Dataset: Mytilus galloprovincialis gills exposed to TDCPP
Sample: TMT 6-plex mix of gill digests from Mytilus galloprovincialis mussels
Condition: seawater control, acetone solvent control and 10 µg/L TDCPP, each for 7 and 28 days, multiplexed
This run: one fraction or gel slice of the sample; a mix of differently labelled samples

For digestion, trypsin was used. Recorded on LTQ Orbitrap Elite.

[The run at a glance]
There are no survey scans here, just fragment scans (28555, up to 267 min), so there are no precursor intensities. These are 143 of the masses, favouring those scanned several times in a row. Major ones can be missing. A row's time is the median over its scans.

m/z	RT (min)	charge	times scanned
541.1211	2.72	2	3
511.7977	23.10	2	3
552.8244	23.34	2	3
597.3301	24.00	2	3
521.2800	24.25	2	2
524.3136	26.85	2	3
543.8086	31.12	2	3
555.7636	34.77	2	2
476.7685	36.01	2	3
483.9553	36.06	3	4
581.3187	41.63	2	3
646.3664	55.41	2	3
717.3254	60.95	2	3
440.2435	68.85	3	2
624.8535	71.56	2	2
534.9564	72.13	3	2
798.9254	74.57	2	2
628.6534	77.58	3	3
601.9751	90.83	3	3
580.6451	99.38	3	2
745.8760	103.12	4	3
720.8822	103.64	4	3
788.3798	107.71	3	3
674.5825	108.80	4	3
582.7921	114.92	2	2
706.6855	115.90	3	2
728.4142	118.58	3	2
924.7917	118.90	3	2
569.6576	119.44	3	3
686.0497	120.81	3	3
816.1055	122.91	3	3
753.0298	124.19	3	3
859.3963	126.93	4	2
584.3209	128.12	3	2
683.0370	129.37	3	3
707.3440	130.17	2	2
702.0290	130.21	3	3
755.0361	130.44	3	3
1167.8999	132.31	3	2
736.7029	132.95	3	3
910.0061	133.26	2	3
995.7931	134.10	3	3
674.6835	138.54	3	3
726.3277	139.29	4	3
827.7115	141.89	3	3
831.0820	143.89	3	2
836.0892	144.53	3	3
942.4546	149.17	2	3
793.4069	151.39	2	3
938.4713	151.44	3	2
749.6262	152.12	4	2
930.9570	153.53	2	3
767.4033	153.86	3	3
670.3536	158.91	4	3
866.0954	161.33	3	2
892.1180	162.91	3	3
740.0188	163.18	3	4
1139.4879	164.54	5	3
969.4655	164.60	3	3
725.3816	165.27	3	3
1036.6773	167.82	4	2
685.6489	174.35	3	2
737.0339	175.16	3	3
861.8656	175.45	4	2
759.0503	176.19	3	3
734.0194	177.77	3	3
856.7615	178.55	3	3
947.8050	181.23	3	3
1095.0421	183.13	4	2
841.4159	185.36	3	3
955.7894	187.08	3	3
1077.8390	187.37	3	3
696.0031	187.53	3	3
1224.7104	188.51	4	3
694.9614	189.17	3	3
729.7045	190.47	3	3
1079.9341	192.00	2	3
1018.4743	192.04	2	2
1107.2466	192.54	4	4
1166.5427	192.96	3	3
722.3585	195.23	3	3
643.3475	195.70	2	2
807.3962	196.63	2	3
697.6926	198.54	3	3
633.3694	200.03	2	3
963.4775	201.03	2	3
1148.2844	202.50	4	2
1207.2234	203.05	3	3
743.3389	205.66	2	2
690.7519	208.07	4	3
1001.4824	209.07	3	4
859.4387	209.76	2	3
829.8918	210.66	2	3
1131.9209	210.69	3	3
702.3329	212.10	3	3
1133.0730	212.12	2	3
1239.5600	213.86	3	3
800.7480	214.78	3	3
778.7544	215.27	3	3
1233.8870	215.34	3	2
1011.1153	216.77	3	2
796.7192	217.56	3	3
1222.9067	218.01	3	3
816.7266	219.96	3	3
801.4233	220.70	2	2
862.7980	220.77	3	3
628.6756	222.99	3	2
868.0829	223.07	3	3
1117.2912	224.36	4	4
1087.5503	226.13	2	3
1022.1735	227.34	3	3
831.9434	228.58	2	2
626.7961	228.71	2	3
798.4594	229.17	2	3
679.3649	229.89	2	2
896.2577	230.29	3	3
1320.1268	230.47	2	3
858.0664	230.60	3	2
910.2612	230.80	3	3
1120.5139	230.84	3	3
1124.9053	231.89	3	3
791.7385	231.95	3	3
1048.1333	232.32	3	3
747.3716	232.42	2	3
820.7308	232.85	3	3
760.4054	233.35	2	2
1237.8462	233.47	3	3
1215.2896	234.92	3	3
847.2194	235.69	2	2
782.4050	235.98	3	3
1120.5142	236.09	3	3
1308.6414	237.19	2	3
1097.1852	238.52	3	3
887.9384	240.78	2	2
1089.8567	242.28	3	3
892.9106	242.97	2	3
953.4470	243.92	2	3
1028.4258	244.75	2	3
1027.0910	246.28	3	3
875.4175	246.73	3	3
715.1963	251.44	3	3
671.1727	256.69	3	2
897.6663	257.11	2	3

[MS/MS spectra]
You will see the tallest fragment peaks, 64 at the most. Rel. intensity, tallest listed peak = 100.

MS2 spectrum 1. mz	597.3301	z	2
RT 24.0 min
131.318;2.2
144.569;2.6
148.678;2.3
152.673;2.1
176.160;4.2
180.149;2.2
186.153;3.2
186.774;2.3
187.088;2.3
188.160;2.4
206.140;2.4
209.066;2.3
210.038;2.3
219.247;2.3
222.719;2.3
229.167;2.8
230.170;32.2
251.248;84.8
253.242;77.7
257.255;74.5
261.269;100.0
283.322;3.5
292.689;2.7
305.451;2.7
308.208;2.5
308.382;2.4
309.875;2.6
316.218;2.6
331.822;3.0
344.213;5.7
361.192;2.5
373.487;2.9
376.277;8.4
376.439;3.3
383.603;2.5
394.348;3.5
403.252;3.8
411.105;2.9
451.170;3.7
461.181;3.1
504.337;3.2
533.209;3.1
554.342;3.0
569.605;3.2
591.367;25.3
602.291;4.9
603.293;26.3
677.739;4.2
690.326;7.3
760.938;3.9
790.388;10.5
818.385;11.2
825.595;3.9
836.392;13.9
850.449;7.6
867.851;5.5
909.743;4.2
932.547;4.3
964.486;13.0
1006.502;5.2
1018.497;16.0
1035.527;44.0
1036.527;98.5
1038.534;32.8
Likeliest peptide: [+229.1629]-GGSGDSQK[+229.1629]
Assignment confidence: strong, 90%
From: Uncharacterized protein (MGAL_10B077567, A0A8B6HIV7)
Assigned peaks:
131.318;2.2 unassigned
144.569;2.6 unassigned
148.678;2.3 unassigned
152.673;2.1 unassigned
176.160;4.2 unassigned
180.149;2.2 unassigned
186.153;3.2 unassigned
186.774;2.3 unassigned
187.088;2.3 unassigned
188.160;2.4 unassigned
206.140;2.4 unassigned
209.066;2.3 unassigned
210.038;2.3 unassigned
219.247;2.3 unassigned
222.719;2.3 unassigned
229.167;2.8 unassigned
230.170;32.2 whole tag
251.248;84.8 unassigned
253.242;77.7 unassigned
257.255;74.5 unassigned
261.269;100.0 unassigned
283.322;3.5 unassigned
292.689;2.7 unassigned
305.451;2.7 unassigned
308.208;2.5 unassigned
308.382;2.4 unassigned
309.875;2.6 unassigned
316.218;2.6 a2
331.822;3.0 unassigned
344.213;5.7 b2
361.192;2.5 unassigned
373.487;2.9 unassigned
376.277;8.4 y1
376.439;3.3 unassigned
383.603;2.5 unassigned
394.348;3.5 unassigned
403.252;3.8 a3
411.105;2.9 unassigned
451.170;3.7 unassigned
461.181;3.1 unassigned
504.337;3.2 y2
533.209;3.1 unassigned
554.342;3.0 unassigned
569.605;3.2 unassigned
591.367;25.3 y3
602.291;4.9 unassigned
603.293;26.3 b5
677.739;4.2 unassigned
690.326;7.3 b6
760.938;3.9 unassigned
790.388;10.5 a7
818.385;11.2 b7
825.595;3.9 unassigned
836.392;13.9 unassigned
850.449;7.6 y6
867.851;5.5 unassigned
909.743;4.2 unassigned
932.547;4.3 unassigned
964.486;13.0 unassigned
1006.502;5.2 unassigned
1018.497;16.0 unassigned
1035.527;44.0 unassigned
1036.527;98.5 unassigned
1038.534;32.8 unassigned

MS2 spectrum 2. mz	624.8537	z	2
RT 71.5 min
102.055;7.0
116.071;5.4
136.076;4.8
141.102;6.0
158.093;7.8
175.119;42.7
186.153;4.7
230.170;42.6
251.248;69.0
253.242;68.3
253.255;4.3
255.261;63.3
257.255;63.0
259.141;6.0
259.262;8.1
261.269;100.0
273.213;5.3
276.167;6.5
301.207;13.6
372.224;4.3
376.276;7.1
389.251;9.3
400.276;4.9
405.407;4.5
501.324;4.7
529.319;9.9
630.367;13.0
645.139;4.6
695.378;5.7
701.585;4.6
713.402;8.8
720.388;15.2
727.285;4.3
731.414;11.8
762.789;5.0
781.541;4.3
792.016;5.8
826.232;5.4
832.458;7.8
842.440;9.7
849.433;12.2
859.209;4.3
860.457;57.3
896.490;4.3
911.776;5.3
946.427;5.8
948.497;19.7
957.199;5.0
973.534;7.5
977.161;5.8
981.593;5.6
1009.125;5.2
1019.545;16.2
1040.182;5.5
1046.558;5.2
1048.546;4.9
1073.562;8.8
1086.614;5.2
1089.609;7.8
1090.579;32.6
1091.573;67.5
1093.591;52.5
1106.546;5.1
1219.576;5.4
Likeliest peptide: [+229.1629]-AVETTELTR
Assignment confidence: very strong, 99%
From: Ubiquitin carboxyl-terminal hydrolase 47 (MGAL_10B087669, A0A8B6CI02)
Assigned peaks:
102.055;7.0 imm(E)
116.071;5.4 unassigned
136.076;4.8 unassigned
141.102;6.0 unassigned
158.093;7.8 y1-NH3
175.119;42.7 y1
186.153;4.7 unassigned
230.170;42.6 whole tag
251.248;69.0 unassigned
253.242;68.3 unassigned
253.255;4.3 unassigned
255.261;63.3 unassigned
257.255;63.0 unassigned
259.141;6.0 y2-NH3
259.262;8.1 unassigned
261.269;100.0 unassigned
273.213;5.3 a1
276.167;6.5 y2
301.207;13.6 b1
372.224;4.3 y3-NH3
376.276;7.1 unassigned
389.251;9.3 y3
400.276;4.9 b2
405.407;4.5 unassigned
501.324;4.7 a3
529.319;9.9 b3
630.367;13.0 b4
645.139;4.6 unassigned
695.378;5.7 unassigned
701.585;4.6 unassigned
713.402;8.8 b5-H2O
720.388;15.2 y6
727.285;4.3 unassigned
731.414;11.8 b5
762.789;5.0 unassigned
781.541;4.3 unassigned
792.016;5.8 unassigned
826.232;5.4 unassigned
832.458;7.8 a6
842.440;9.7 b6-H2O
849.433;12.2 y7
859.209;4.3 unassigned
860.457;57.3 b6
896.490;4.3 unassigned
911.776;5.3 unassigned
946.427;5.8 unassigned
948.497;19.7 y8
957.199;5.0 unassigned
973.534;7.5 b7
977.161;5.8 unassigned
981.593;5.6 unassigned
1009.125;5.2 unassigned
1019.545;16.2 unassigned
1040.182;5.5 unassigned
1046.558;5.2 unassigned
1048.546;4.9 unassigned
1073.562;8.8 unassigned
1086.614;5.2 unassigned
1089.609;7.8 unassigned
1090.579;32.6 unassigned
1091.573;67.5 unassigned
1093.591;52.5 unassigned
1106.546;5.1 unassigned
1219.576;5.4 unassigned

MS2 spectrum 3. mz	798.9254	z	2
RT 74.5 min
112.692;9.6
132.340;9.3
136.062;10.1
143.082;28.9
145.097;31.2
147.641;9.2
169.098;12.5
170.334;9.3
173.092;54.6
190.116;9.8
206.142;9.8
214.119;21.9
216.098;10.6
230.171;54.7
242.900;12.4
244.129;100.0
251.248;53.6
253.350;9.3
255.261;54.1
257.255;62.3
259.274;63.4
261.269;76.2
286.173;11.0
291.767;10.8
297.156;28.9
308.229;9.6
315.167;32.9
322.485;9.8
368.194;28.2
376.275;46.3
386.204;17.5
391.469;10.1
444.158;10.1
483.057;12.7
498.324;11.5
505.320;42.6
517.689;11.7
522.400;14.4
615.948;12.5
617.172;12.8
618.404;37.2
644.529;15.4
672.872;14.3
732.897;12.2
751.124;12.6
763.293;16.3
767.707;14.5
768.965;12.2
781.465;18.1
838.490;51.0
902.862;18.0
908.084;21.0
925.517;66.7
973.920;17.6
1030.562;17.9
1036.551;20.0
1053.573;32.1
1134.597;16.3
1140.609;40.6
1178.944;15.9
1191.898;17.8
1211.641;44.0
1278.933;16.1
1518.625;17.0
Likeliest peptide: TAAAAASQSGYLEK[+229.1629]
Assignment confidence: very strong, 99%
From: Sulfide:quinone oxidoreductase, mitochondrial (MGAL_10B058865, A0A8B6HA03)
Assigned peaks:
112.692;9.6 unassigned
132.340;9.3 unassigned
136.062;10.1 unassigned
143.082;28.9 int. AA
145.097;31.2 a2
147.641;9.2 unassigned
169.098;12.5 unassigned
170.334;9.3 unassigned
173.092;54.6 b2
190.116;9.8 unassigned
206.142;9.8 unassigned
214.119;21.9 int. AAA
216.098;10.6 int. SQ
230.171;54.7 whole tag
242.900;12.4 unassigned
244.129;100.0 b3
251.248;53.6 unassigned
253.350;9.3 unassigned
255.261;54.1 unassigned
257.255;62.3 unassigned
259.274;63.4 unassigned
261.269;76.2 unassigned
286.173;11.0 unassigned
291.767;10.8 unassigned
297.156;28.9 b4-H2O
308.229;9.6 unassigned
315.167;32.9 b4
322.485;9.8 unassigned
368.194;28.2 b5-H2O
376.275;46.3 y1
386.204;17.5 b5
391.469;10.1 unassigned
444.158;10.1 unassigned
483.057;12.7 unassigned
498.324;11.5 unassigned
505.320;42.6 y2
517.689;11.7 unassigned
522.400;14.4 unassigned
615.948;12.5 unassigned
617.172;12.8 unassigned
618.404;37.2 y3
644.529;15.4 unassigned
672.872;14.3 unassigned
732.897;12.2 unassigned
751.124;12.6 unassigned
763.293;16.3 unassigned
767.707;14.5 unassigned
768.965;12.2 unassigned
781.465;18.1 y4
838.490;51.0 y5
902.862;18.0 unassigned
908.084;21.0 unassigned
925.517;66.7 y6
973.920;17.6 unassigned
1030.562;17.9 unassigned
1036.551;20.0 y7-NH3
1053.573;32.1 y7
1134.597;16.3 unassigned
1140.609;40.6 y8
1178.944;15.9 unassigned
1191.898;17.8 unassigned
1211.641;44.0 y9
1278.933;16.1 unassigned
1518.625;17.0 unassigned

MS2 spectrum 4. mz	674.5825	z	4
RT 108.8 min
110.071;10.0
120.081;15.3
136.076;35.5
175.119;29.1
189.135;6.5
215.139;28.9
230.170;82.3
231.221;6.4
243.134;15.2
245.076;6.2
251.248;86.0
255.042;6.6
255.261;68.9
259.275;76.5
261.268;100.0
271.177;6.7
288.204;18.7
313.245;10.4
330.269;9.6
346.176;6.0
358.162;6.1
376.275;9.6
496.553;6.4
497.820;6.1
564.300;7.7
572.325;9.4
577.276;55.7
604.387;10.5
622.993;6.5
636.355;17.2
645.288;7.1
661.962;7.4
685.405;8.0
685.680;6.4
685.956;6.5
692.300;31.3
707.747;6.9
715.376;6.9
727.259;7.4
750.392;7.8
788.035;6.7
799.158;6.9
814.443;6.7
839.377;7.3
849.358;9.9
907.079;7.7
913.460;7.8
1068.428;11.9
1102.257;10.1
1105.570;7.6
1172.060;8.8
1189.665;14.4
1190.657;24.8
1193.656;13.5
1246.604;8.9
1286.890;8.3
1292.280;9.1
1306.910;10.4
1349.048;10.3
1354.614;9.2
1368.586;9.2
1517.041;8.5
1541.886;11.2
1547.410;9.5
Likeliest peptide: LEDYK[+229.1629]NYK[+229.1629]DDNFDC[+57.0215]ELR
Assignment confidence: very strong, 99%
From: Heterogeneous nuclear ribonucleoprotein K (MGAL_10B008791, A0A8B6C7D8)
Assigned peaks:
110.071;10.0 unassigned
120.081;15.3 imm(F)
136.076;35.5 imm(Y)
175.119;29.1 y1
189.135;6.5 unassigned
215.139;28.9 a2
230.170;82.3 whole tag
231.221;6.4 unassigned
243.134;15.2 b2
245.076;6.2 unassigned
251.248;86.0 unassigned
255.042;6.6 unassigned
255.261;68.9 unassigned
259.275;76.5 unassigned
261.268;100.0 unassigned
271.177;6.7 y2-NH3
288.204;18.7 y2
313.245;10.4 unassigned
330.269;9.6 unassigned
346.176;6.0 unassigned
358.162;6.1 b3
376.275;9.6 unassigned
496.553;6.4 unassigned
497.820;6.1 unassigned
564.300;7.7 unassigned
572.325;9.4 unassigned
577.276;55.7 y4
604.387;10.5 unassigned
622.993;6.5 unassigned
636.355;17.2 int. DYK[+229.1629]
645.288;7.1 unassigned
661.962;7.4 unassigned
685.405;8.0 unassigned
685.680;6.4 unassigned
685.956;6.5 unassigned
692.300;31.3 y5
707.747;6.9 unassigned
715.376;6.9 unassigned
727.259;7.4 unassigned
750.392;7.8 unassigned
788.035;6.7 unassigned
799.158;6.9 unassigned
814.443;6.7 b9^2
839.377;7.3 y6
849.358;9.9 unassigned
907.079;7.7 unassigned
913.460;7.8 unassigned
1068.428;11.9 unassigned
1102.257;10.1 unassigned
1105.570;7.6 unassigned
1172.060;8.8 unassigned
1189.665;14.4 unassigned
1190.657;24.8 unassigned
1193.656;13.5 unassigned
1246.604;8.9 unassigned
1286.890;8.3 unassigned
1292.280;9.1 unassigned
1306.910;10.4 unassigned
1349.048;10.3 unassigned
1354.614;9.2 unassigned
1368.586;9.2 unassigned
1517.041;8.5 unassigned
1541.886;11.2 unassigned
1547.410;9.5 unassigned

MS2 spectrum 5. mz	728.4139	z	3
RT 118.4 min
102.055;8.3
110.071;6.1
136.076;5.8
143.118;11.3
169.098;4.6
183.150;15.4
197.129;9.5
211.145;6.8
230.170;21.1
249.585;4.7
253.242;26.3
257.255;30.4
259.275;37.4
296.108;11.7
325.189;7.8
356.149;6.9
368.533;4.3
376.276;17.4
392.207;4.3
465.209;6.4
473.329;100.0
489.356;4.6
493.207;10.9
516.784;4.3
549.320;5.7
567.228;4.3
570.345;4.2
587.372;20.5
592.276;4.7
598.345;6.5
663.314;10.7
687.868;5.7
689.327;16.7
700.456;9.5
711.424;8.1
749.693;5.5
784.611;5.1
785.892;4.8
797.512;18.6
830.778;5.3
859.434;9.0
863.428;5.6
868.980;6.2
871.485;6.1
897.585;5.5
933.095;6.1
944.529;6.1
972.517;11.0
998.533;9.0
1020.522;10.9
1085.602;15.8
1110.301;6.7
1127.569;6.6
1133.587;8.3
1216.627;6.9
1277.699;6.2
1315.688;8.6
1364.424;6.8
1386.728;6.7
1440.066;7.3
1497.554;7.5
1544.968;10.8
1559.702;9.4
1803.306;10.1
Likeliest peptide: VAPEEHPVLLTEAPLNPK[+229.1629]
Assignment confidence: very strong, 99%
From: Actin (MGAL_10B092169A, A0A8B6GYR0)
Assigned peaks:
102.055;8.3 imm(E)
110.071;6.1 imm(H)
136.076;5.8 unassigned
143.118;11.3 a2
169.098;4.6 unassigned
183.150;15.4 unassigned
197.129;9.5 unassigned
211.145;6.8 unassigned
230.170;21.1 whole tag
249.585;4.7 unassigned
253.242;26.3 unassigned
257.255;30.4 unassigned
259.275;37.4 unassigned
296.108;11.7 unassigned
325.189;7.8 int. PLN
356.149;6.9 int. PEE
368.533;4.3 unassigned
376.276;17.4 y1
392.207;4.3 unassigned
465.209;6.4 unassigned
473.329;100.0 y2
489.356;4.6 unassigned
493.207;10.9 int. PEEH
516.784;4.3 unassigned
549.320;5.7 unassigned
567.228;4.3 unassigned
570.345;4.2 y3-NH3
587.372;20.5 y3
592.276;4.7 unassigned
598.345;6.5 unassigned
663.314;10.7 b6
687.868;5.7 unassigned
689.327;16.7 int. PEEHPV
700.456;9.5 y4
711.424;8.1 unassigned
749.693;5.5 unassigned
784.611;5.1 unassigned
785.892;4.8 unassigned
797.512;18.6 y5
830.778;5.3 unassigned
859.434;9.0 b8
863.428;5.6 unassigned
868.980;6.2 unassigned
871.485;6.1 unassigned
897.585;5.5 unassigned
933.095;6.1 unassigned
944.529;6.1 unassigned
972.517;11.0 b9
998.533;9.0 unassigned
1020.522;10.9 unassigned
1085.602;15.8 b10
1110.301;6.7 unassigned
1127.569;6.6 unassigned
1133.587;8.3 unassigned
1216.627;6.9 unassigned
1277.699;6.2 unassigned
1315.688;8.6 b12
1364.424;6.8 unassigned
1386.728;6.7 b13
1440.066;7.3 unassigned
1497.554;7.5 unassigned
1544.968;10.8 unassigned
1559.702;9.4 unassigned
1803.306;10.1 unassigned

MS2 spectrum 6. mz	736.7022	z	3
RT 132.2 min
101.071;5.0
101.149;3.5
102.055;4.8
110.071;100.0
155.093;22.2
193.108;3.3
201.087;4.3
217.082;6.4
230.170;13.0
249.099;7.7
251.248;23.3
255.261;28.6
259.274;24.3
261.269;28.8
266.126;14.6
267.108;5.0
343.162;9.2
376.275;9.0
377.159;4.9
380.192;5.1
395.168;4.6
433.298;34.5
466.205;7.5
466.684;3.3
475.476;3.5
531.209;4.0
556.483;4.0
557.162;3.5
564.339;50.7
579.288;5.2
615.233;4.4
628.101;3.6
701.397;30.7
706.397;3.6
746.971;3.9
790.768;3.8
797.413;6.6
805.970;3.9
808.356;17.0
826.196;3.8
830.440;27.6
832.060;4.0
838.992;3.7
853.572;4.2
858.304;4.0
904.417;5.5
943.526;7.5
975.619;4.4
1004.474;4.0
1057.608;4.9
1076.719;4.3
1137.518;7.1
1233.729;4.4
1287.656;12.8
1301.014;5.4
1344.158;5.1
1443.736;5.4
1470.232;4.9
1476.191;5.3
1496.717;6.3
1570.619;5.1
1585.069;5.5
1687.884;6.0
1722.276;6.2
Likeliest peptide: HQEALNDLTDQLEHMGK[+229.1629]
Assignment confidence: very strong, 99%
From: Paramyosin (O96064)
Assigned peaks:
101.071;5.0 imm(Q)
101.149;3.5 unassigned
102.055;4.8 imm(E)
110.071;100.0 imm(H)
155.093;22.2 unassigned
193.108;3.3 unassigned
201.087;4.3 int. EA
217.082;6.4 int. TD
230.170;13.0 whole tag
249.099;7.7 b2-NH3
251.248;23.3 unassigned
255.261;28.6 unassigned
259.274;24.3 unassigned
261.269;28.8 unassigned
266.126;14.6 b2
267.108;5.0 int. EH
343.162;9.2 int. LND
376.275;9.0 y1
377.159;4.9 b3-H2O
380.192;5.1 int. LEH
395.168;4.6 b3
433.298;34.5 y2
466.205;7.5 b4
466.684;3.3 unassigned
475.476;3.5 unassigned
531.209;4.0 unassigned
556.483;4.0 unassigned
557.162;3.5 unassigned
564.339;50.7 y3
579.288;5.2 b5
615.233;4.4 unassigned
628.101;3.6 unassigned
701.397;30.7 y4
706.397;3.6 unassigned
746.971;3.9 unassigned
790.768;3.8 unassigned
797.413;6.6 unassigned
805.970;3.9 unassigned
808.356;17.0 b7
826.196;3.8 unassigned
830.440;27.6 y5
832.060;4.0 unassigned
838.992;3.7 unassigned
853.572;4.2 unassigned
858.304;4.0 unassigned
904.417;5.5 b8-NH3
943.526;7.5 y6
975.619;4.4 unassigned
1004.474;4.0 b9-H2O
1057.608;4.9 unassigned
1076.719;4.3 unassigned
1137.518;7.1 b10
1233.729;4.4 unassigned
1287.656;12.8 y9
1301.014;5.4 unassigned
1344.158;5.1 unassigned
1443.736;5.4 unassigned
1470.232;4.9 unassigned
1476.191;5.3 unassigned
1496.717;6.3 unassigned
1570.619;5.1 unassigned
1585.069;5.5 unassigned
1687.884;6.0 unassigned
1722.276;6.2 unassigned

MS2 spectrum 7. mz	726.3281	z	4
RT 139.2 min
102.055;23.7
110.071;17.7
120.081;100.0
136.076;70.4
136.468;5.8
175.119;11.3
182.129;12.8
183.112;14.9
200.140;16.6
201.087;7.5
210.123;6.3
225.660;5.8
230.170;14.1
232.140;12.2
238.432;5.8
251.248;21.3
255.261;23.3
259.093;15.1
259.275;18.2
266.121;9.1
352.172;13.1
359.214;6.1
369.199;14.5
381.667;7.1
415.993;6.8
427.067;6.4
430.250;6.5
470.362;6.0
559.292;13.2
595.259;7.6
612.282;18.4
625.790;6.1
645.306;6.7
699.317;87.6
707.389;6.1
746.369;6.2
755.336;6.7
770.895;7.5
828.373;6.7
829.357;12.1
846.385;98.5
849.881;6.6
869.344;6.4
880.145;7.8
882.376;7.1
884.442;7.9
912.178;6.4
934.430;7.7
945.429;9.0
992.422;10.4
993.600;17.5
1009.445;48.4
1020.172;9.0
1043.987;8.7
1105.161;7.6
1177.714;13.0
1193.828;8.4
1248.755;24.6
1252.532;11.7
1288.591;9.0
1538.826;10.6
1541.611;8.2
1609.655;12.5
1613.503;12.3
Likeliest peptide: [+229.1629]-EAEWREEEQSFNEYFSNEHGR
Assignment confidence: very strong, 99%
From: Rootletin (MGAL_10B030738, A0A8B6DTX0)
Assigned peaks:
102.055;23.7 imm(E)
110.071;17.7 imm(H)
120.081;100.0 imm(F)
136.076;70.4 imm(Y)
136.468;5.8 unassigned
175.119;11.3 y1
182.129;12.8 unassigned
183.112;14.9 unassigned
200.140;16.6 unassigned
201.087;7.5 int. AE
210.123;6.3 unassigned
225.660;5.8 unassigned
230.170;14.1 whole tag
232.140;12.2 y2
238.432;5.8 unassigned
251.248;21.3 unassigned
255.261;23.3 unassigned
259.093;15.1 int. EE
259.275;18.2 unassigned
266.121;9.1 unassigned
352.172;13.1 y3-NH3
359.214;6.1 b1
369.199;14.5 y3
381.667;7.1 unassigned
415.993;6.8 unassigned
427.067;6.4 unassigned
430.250;6.5 b2
470.362;6.0 unassigned
559.292;13.2 b3
595.259;7.6 y5-NH3
612.282;18.4 y5
625.790;6.1 unassigned
645.306;6.7 unassigned
699.317;87.6 y6
707.389;6.1 unassigned
746.369;6.2 unassigned
755.336;6.7 unassigned
770.895;7.5 unassigned
828.373;6.7 y7-H2O
829.357;12.1 y7-NH3
846.385;98.5 y7
849.881;6.6 unassigned
869.344;6.4 unassigned
880.145;7.8 unassigned
882.376;7.1 unassigned
884.442;7.9 b5-NH3
912.178;6.4 unassigned
934.430;7.7 unassigned
945.429;9.0 unassigned
992.422;10.4 y8-NH3
993.600;17.5 unassigned
1009.445;48.4 y8
1020.172;9.0 unassigned
1043.987;8.7 unassigned
1105.161;7.6 unassigned
1177.714;13.0 unassigned
1193.828;8.4 unassigned
1248.755;24.6 unassigned
1252.532;11.7 y10
1288.591;9.0 b8
1538.826;10.6 unassigned
1541.611;8.2 unassigned
1609.655;12.5 unassigned
1613.503;12.3 unassigned

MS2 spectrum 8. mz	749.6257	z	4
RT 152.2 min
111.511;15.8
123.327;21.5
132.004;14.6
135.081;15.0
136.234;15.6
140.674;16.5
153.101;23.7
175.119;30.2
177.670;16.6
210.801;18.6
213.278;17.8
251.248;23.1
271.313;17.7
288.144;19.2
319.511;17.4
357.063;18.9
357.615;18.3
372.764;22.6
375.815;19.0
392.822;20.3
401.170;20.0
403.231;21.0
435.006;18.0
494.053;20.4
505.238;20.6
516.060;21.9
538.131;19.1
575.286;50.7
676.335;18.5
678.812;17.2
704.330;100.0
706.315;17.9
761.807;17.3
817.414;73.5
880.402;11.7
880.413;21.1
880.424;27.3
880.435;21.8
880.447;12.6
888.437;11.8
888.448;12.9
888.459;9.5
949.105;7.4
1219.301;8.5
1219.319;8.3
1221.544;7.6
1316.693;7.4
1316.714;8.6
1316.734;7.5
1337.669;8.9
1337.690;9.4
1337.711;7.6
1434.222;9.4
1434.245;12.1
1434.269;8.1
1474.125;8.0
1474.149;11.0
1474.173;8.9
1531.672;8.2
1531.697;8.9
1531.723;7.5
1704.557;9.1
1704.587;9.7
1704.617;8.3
Likeliest peptide: [+229.1629]-SEEEIATEAGVDLASLRDPQHDLDR
Assignment confidence: strong, 90%
From: Ubiquinol-cytochrome c reductase iron-sulfur subunit (MGAL_10B082079, A0A8B6CGQ6)
Assigned peaks:
111.511;15.8 unassigned
123.327;21.5 unassigned
132.004;14.6 unassigned
135.081;15.0 unassigned
136.234;15.6 unassigned
140.674;16.5 unassigned
153.101;23.7 unassigned
175.119;30.2 y1
177.670;16.6 unassigned
210.801;18.6 unassigned
213.278;17.8 unassigned
251.248;23.1 unassigned
271.313;17.7 unassigned
288.144;19.2 unassigned
319.511;17.4 unassigned
357.063;18.9 unassigned
357.615;18.3 unassigned
372.764;22.6 unassigned
375.815;19.0 unassigned
392.822;20.3 unassigned
401.170;20.0 unassigned
403.231;21.0 y3
435.006;18.0 unassigned
494.053;20.4 unassigned
505.238;20.6 unassigned
516.060;21.9 unassigned
538.131;19.1 unassigned
575.286;50.7 b3
676.335;18.5 y11^2
678.812;17.2 unassigned
704.330;100.0 b4
706.315;17.9 int. PQHDLD
761.807;17.3 unassigned
817.414;73.5 b5
880.402;11.7 unassigned
880.413;21.1 unassigned
880.424;27.3 y7
880.435;21.8 unassigned
880.447;12.6 unassigned
888.437;11.8 unassigned
888.448;12.9 b6
888.459;9.5 unassigned
949.105;7.4 unassigned
1219.301;8.5 unassigned
1219.319;8.3 unassigned
1221.544;7.6 unassigned
1316.693;7.4 unassigned
1316.714;8.6 unassigned
1316.734;7.5 unassigned
1337.669;8.9 unassigned
1337.690;9.4 unassigned
1337.711;7.6 unassigned
1434.222;9.4 unassigned
1434.245;12.1 unassigned
1434.269;8.1 unassigned
1474.125;8.0 unassigned
1474.149;11.0 unassigned
1474.173;8.9 unassigned
1531.672;8.2 unassigned
1531.697;8.9 unassigned
1531.723;7.5 unassigned
1704.557;9.1 unassigned
1704.587;9.7 unassigned
1704.617;8.3 unassigned

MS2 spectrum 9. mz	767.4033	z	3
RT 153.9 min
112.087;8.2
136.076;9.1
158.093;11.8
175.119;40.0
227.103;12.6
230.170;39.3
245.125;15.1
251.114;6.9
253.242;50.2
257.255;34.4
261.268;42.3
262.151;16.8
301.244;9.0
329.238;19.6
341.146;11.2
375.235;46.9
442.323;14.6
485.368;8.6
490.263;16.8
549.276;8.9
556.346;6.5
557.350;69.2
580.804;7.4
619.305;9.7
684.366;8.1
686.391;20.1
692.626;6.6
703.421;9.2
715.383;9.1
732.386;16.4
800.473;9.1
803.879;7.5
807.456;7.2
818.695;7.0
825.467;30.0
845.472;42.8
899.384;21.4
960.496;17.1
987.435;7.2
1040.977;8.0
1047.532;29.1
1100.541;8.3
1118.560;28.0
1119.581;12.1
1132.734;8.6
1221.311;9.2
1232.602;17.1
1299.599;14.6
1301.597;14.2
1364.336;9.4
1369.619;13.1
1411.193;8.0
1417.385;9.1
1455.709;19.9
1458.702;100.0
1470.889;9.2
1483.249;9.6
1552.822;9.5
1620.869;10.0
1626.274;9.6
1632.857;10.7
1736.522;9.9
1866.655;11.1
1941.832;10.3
Likeliest peptide: [+229.1629]-VLDERPENASDIIEDISR
Assignment confidence: very strong, 99%
From: Radial spoke head protein 4A (MGAL_10B056313, A0A8B6FT60)
Assigned peaks:
112.087;8.2 imm(R-NH3)
136.076;9.1 unassigned
158.093;11.8 y1-NH3
175.119;40.0 y1
227.103;12.6 int. PE
230.170;39.3 whole tag
245.125;15.1 y2-NH3
251.114;6.9 unassigned
253.242;50.2 unassigned
257.255;34.4 unassigned
261.268;42.3 unassigned
262.151;16.8 y2
301.244;9.0 a1
329.238;19.6 b1
341.146;11.2 int. PEN
375.235;46.9 y3
442.323;14.6 b2
485.368;8.6 unassigned
490.263;16.8 y4
549.276;8.9 unassigned
556.346;6.5 unassigned
557.350;69.2 b3
580.804;7.4 unassigned
619.305;9.7 y5
684.366;8.1 unassigned
686.391;20.1 b4
692.626;6.6 unassigned
703.421;9.2 unassigned
715.383;9.1 unassigned
732.386;16.4 y6
800.473;9.1 unassigned
803.879;7.5 unassigned
807.456;7.2 unassigned
818.695;7.0 unassigned
825.467;30.0 b5-NH3
845.472;42.8 y7
899.384;21.4 unassigned
960.496;17.1 y8
987.435;7.2 unassigned
1040.977;8.0 unassigned
1047.532;29.1 y9
1100.541;8.3 unassigned
1118.560;28.0 y10
1119.581;12.1 unassigned
1132.734;8.6 unassigned
1221.311;9.2 unassigned
1232.602;17.1 y11
1299.599;14.6 unassigned
1301.597;14.2 unassigned
1364.336;9.4 unassigned
1369.619;13.1 unassigned
1411.193;8.0 unassigned
1417.385;9.1 unassigned
1455.709;19.9 b11
1458.702;100.0 y13
1470.889;9.2 unassigned
1483.249;9.6 unassigned
1552.822;9.5 unassigned
1620.869;10.0 unassigned
1626.274;9.6 unassigned
1632.857;10.7 unassigned
1736.522;9.9 unassigned
1866.655;11.1 unassigned
1941.832;10.3 unassigned

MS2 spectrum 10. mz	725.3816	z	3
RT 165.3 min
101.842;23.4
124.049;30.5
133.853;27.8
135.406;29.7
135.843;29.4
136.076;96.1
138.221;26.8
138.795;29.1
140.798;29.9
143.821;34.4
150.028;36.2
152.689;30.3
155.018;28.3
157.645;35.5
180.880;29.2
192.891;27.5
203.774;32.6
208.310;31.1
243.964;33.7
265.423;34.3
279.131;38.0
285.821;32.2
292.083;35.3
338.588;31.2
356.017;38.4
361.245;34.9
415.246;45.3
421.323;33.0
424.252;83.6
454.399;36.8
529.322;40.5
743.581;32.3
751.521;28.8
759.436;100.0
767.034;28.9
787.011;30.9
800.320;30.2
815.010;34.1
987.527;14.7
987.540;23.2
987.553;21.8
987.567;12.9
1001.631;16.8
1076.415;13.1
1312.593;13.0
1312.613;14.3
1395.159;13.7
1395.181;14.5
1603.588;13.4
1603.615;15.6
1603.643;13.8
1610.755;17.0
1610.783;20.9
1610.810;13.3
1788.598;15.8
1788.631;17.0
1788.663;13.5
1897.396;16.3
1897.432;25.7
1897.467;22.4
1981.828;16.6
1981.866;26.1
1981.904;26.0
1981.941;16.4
Likeliest peptide: [+229.1629]-GHYTEGAELIDSALDVVR
Assignment confidence: weak, 60%
Not ruled out: anything else [weak, 40%]
From: a variant or close relative of Tubulin beta chain (MGAL_10B061204, A0A8B6FTF9), if the peptide is right
Assigned peaks:
101.842;23.4 unassigned
124.049;30.5 unassigned
133.853;27.8 unassigned
135.406;29.7 unassigned
135.843;29.4 unassigned
136.076;96.1 imm(Y)
138.221;26.8 unassigned
138.795;29.1 unassigned
140.798;29.9 unassigned
143.821;34.4 unassigned
150.028;36.2 unassigned
152.689;30.3 unassigned
155.018;28.3 unassigned
157.645;35.5 unassigned
180.880;29.2 unassigned
192.891;27.5 unassigned
203.774;32.6 unassigned
208.310;31.1 unassigned
243.964;33.7 unassigned
265.423;34.3 unassigned
279.131;38.0 unassigned
285.821;32.2 unassigned
292.083;35.3 unassigned
338.588;31.2 unassigned
356.017;38.4 unassigned
361.245;34.9 unassigned
415.246;45.3 unassigned
421.323;33.0 unassigned
424.252;83.6 b2
454.399;36.8 unassigned
529.322;40.5 unassigned
743.581;32.3 unassigned
751.521;28.8 unassigned
759.436;100.0 y7
767.034;28.9 unassigned
787.011;30.9 unassigned
800.320;30.2 unassigned
815.010;34.1 unassigned
987.527;14.7 unassigned
987.540;23.2 unassigned
987.553;21.8 y9
987.567;12.9 unassigned
1001.631;16.8 unassigned
1076.415;13.1 unassigned
1312.593;13.0 unassigned
1312.613;14.3 unassigned
1395.159;13.7 unassigned
1395.181;14.5 unassigned
1603.588;13.4 unassigned
1603.615;15.6 unassigned
1603.643;13.8 unassigned
1610.755;17.0 unassigned
1610.783;20.9 unassigned
1610.810;13.3 unassigned
1788.598;15.8 unassigned
1788.631;17.0 unassigned
1788.663;13.5 unassigned
1897.396;16.3 unassigned
1897.432;25.7 unassigned
1897.467;22.4 unassigned
1981.828;16.6 unassigned
1981.866;26.1 unassigned
1981.904;26.0 unassigned
1981.941;16.4 unassigned

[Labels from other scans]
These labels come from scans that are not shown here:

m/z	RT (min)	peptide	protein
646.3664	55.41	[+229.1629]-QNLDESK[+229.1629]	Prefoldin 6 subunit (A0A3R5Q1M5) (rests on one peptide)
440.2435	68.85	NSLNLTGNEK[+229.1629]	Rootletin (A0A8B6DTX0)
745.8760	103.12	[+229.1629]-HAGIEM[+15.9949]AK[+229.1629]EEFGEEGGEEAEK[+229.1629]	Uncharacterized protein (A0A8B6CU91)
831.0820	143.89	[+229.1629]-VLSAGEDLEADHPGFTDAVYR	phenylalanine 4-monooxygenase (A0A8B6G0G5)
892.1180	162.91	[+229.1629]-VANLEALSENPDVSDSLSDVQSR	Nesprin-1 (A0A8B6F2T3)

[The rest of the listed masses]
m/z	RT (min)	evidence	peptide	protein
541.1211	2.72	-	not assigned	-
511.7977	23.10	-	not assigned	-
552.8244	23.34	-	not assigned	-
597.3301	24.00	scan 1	[+229.1629]-GGSGDSQK[+229.1629]	Uncharacterized protein (A0A8B6HIV7)
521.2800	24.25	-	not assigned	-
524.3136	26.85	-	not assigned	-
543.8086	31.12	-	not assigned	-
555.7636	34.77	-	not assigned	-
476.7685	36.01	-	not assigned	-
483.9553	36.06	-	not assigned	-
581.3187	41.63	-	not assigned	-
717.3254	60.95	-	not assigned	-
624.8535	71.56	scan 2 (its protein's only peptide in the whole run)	[+229.1629]-AVETTELTR	Ubiquitin carboxyl-terminal hydrolase 47 (A0A8B6CI02) (rests on one peptide)
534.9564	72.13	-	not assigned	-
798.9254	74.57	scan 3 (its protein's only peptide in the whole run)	TAAAAASQSGYLEK[+229.1629]	Sulfide:quinone oxidoreductase, mitochondrial (A0A8B6HA03) (rests on one peptide)
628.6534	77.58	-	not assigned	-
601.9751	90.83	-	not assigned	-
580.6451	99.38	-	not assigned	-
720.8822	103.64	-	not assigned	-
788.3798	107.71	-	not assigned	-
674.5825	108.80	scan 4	LEDYK[+229.1629]NYK[+229.1629]DDNFDC[+57.0215]ELR	Heterogeneous nuclear ribonucleoprotein K (A0A8B6C7D8)
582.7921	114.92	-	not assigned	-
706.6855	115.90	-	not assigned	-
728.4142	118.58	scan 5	VAPEEHPVLLTEAPLNPK[+229.1629]	Actin (A0A8B6GYR0)
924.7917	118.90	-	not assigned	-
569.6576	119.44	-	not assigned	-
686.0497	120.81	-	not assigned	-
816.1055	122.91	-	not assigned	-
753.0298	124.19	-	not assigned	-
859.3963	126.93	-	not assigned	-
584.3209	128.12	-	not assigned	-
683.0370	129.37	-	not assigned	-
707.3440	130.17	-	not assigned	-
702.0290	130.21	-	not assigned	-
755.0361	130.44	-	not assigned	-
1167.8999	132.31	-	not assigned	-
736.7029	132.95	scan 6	HQEALNDLTDQLEHMGK[+229.1629]	Paramyosin (O96064)
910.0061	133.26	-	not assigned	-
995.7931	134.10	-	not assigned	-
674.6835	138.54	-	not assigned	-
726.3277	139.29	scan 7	[+229.1629]-EAEWREEEQSFNEYFSNEHGR	Rootletin (A0A8B6DTX0)
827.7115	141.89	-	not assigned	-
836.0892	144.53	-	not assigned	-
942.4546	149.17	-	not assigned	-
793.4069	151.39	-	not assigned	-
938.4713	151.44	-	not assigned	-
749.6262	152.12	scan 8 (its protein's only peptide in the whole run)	[+229.1629]-SEEEIATEAGVDLASLRDPQHDLDR	Ubiquinol-cytochrome c reductase iron-sulfur subunit (A0A8B6CGQ6) (rests on one peptide)
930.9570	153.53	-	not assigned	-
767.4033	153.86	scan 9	[+229.1629]-VLDERPENASDIIEDISR	Radial spoke head protein 4A (A0A8B6FT60)
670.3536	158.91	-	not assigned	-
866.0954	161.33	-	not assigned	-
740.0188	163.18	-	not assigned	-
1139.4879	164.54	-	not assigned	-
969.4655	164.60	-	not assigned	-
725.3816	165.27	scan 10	[+229.1629]-GHYTEGAELIDSALDVVR (uncertain)	a variant or close relative of Tubulin beta chain (A0A8B6FTF9), if the peptide is right
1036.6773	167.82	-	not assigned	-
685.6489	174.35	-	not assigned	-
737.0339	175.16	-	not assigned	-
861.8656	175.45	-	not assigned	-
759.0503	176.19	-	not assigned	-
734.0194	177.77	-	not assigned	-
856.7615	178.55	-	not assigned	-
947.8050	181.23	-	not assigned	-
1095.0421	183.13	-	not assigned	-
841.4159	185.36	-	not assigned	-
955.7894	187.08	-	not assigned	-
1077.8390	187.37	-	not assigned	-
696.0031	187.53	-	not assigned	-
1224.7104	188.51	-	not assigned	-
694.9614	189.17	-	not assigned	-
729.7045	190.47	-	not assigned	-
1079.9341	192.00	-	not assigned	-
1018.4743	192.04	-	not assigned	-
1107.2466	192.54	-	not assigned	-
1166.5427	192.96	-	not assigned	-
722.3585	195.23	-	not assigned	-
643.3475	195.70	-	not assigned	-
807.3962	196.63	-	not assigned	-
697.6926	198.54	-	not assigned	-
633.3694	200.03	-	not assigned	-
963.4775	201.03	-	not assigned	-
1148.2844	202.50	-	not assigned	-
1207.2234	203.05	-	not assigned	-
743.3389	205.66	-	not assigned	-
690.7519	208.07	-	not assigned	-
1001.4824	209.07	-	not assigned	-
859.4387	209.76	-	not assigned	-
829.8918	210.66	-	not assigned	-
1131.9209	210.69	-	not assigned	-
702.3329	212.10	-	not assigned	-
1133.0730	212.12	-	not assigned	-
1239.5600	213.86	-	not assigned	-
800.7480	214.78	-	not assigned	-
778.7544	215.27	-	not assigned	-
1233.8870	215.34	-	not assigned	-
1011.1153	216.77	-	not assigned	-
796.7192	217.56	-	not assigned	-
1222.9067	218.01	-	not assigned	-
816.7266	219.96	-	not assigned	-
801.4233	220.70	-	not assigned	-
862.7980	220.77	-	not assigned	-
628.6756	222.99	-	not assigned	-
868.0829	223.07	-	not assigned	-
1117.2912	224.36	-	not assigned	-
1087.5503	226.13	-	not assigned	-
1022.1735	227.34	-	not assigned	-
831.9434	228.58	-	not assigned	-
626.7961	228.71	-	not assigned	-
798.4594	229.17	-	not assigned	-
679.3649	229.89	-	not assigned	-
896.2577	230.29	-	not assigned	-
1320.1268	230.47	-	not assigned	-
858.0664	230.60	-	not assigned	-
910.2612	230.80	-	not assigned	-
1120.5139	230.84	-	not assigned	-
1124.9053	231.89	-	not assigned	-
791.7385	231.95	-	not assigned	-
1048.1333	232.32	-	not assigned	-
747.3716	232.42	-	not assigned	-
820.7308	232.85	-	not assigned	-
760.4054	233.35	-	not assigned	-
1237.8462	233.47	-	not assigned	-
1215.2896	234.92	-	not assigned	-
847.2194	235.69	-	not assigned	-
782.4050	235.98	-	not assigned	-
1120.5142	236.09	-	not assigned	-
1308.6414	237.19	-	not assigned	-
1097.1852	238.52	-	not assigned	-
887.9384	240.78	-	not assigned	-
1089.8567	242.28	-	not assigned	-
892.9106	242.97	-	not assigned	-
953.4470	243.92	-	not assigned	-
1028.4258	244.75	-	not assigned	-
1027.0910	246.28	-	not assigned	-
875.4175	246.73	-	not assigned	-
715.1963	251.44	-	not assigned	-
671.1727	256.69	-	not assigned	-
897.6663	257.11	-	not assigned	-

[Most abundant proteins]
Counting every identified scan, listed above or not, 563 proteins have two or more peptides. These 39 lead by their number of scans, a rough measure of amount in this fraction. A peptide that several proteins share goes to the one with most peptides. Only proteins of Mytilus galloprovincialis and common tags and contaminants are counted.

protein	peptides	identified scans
Rootletin (MGAL_10B030738, A0A8B6DTX0)	51	66
Uncharacterized protein (MGAL_10B077567, A0A8B6HIV7)	24	40
Spectrin alpha (MGAL_10B045158, A0A8B6D980)	23	27
Collagen, type VI, alpha (MGAL_10B022863, A0A8B6H779)	21	27
Actin (MGAL_10B092169A, A0A8B6GYR0)	12	26
Dynein heavy chain, axonemal (MGAL_10B063050, A0A8B6DPS1)	22	22
Paramyosin (O96064)	18	21
Tropomyosin (P91958)	14	21
Myosin heavy chain (MGAL_10B062845, A0A8B6EPW8)	17	19
Tubulin alpha chain (MGAL_10B003789, A0A8B6G8A7)	10	17
Major vault protein (MGAL_10B062589, A0A8B6C847)	15	16
Spectrin beta chain (MGAL_10B079156, A0A8B6DFY0)	13	16
Uncharacterized protein (MGAL_10B083169, A0A8B6CU91)	8	16
Myosin heavy chain (MHC, Q9U0S7)	11	14
Mitochondria-eating protein (MGAL_10B062351, A0A8B6E895)	12	13
Na(+)/H(+) exchange regulatory cofactor NHE-RF1 (MGAL_10B090183, A0A8B6EU84)	9	13
LIM zinc-binding domain-containing protein (MGAL_10B005440, A0A8B6GV25)	11	12
Protein disulfide-isomerase (MGAL_10B011470, A0A8B6EJ02)	9	12
Uncharacterized protein (MGAL_10B054671, A0A8B6E647)	11	11
ATP synthase subunit alpha (MGAL_10B056553, A0A8B6CRC1)	10	11
Clathrin heavy chain (MGAL_10B026917, A0A8B6GYC9)	9	11
Collagen, type II, alpha (MGAL_10B034337, A0A8B6FD83)	8	11
SCO-spondin (MGAL_10B040589, A0A8B6DPQ0)	10	10
Calponin-homology (CH) domain-containing protein (MGAL_10B092334B, A0A8B6CDM1)	10	10
Nesprin-1 (MGAL_10B088968, A0A8B6F2T3)	9	10
Golgin subfamily B member 1 (MGAL_10B045670, A0A8B6HT29)	9	10
Laminin, gamma 1 (MGAL_10B079776, A0A8B6GPC6)	8	10
Heat shock protein 90 (hsp90-2, C0Z203)	8	10
Tektin (MGAL_10B039022, A0A8B6CY60)	8	10
Hemicentin (MGAL_10B052986, A0A8B6GHQ6)	6	10
Heat shock protein 90kDa beta (MGAL_10B072105, A0A8B6BR27)	8	9
Tubulin beta chain (MGAL_10B061204, A0A8B6FTF9)	7	9
Reticulocalbin-3 (MGAL_10B092212B, A0A8B6GTM1)	7	9
Thymosin beta (MGAL_10B004180, A0A8B6DFA7)	6	9
Filamin (MGAL_10B000650, A0A8B6DL76)	8	8
Epidermal growth factor receptor kinase substrate 8 (MGAL_10B049922, A0A8B6GM96)	8	8
Coiled-coil domain-containing protein 170 (MGAL_10B083858, A0A8B6BSQ3)	8	8
Tektin (MGAL_10B037938, A0A8B6HQ37)	8	8
Nesprin-1 (MGAL_10B092269, A0A8B6GHV0)	7	8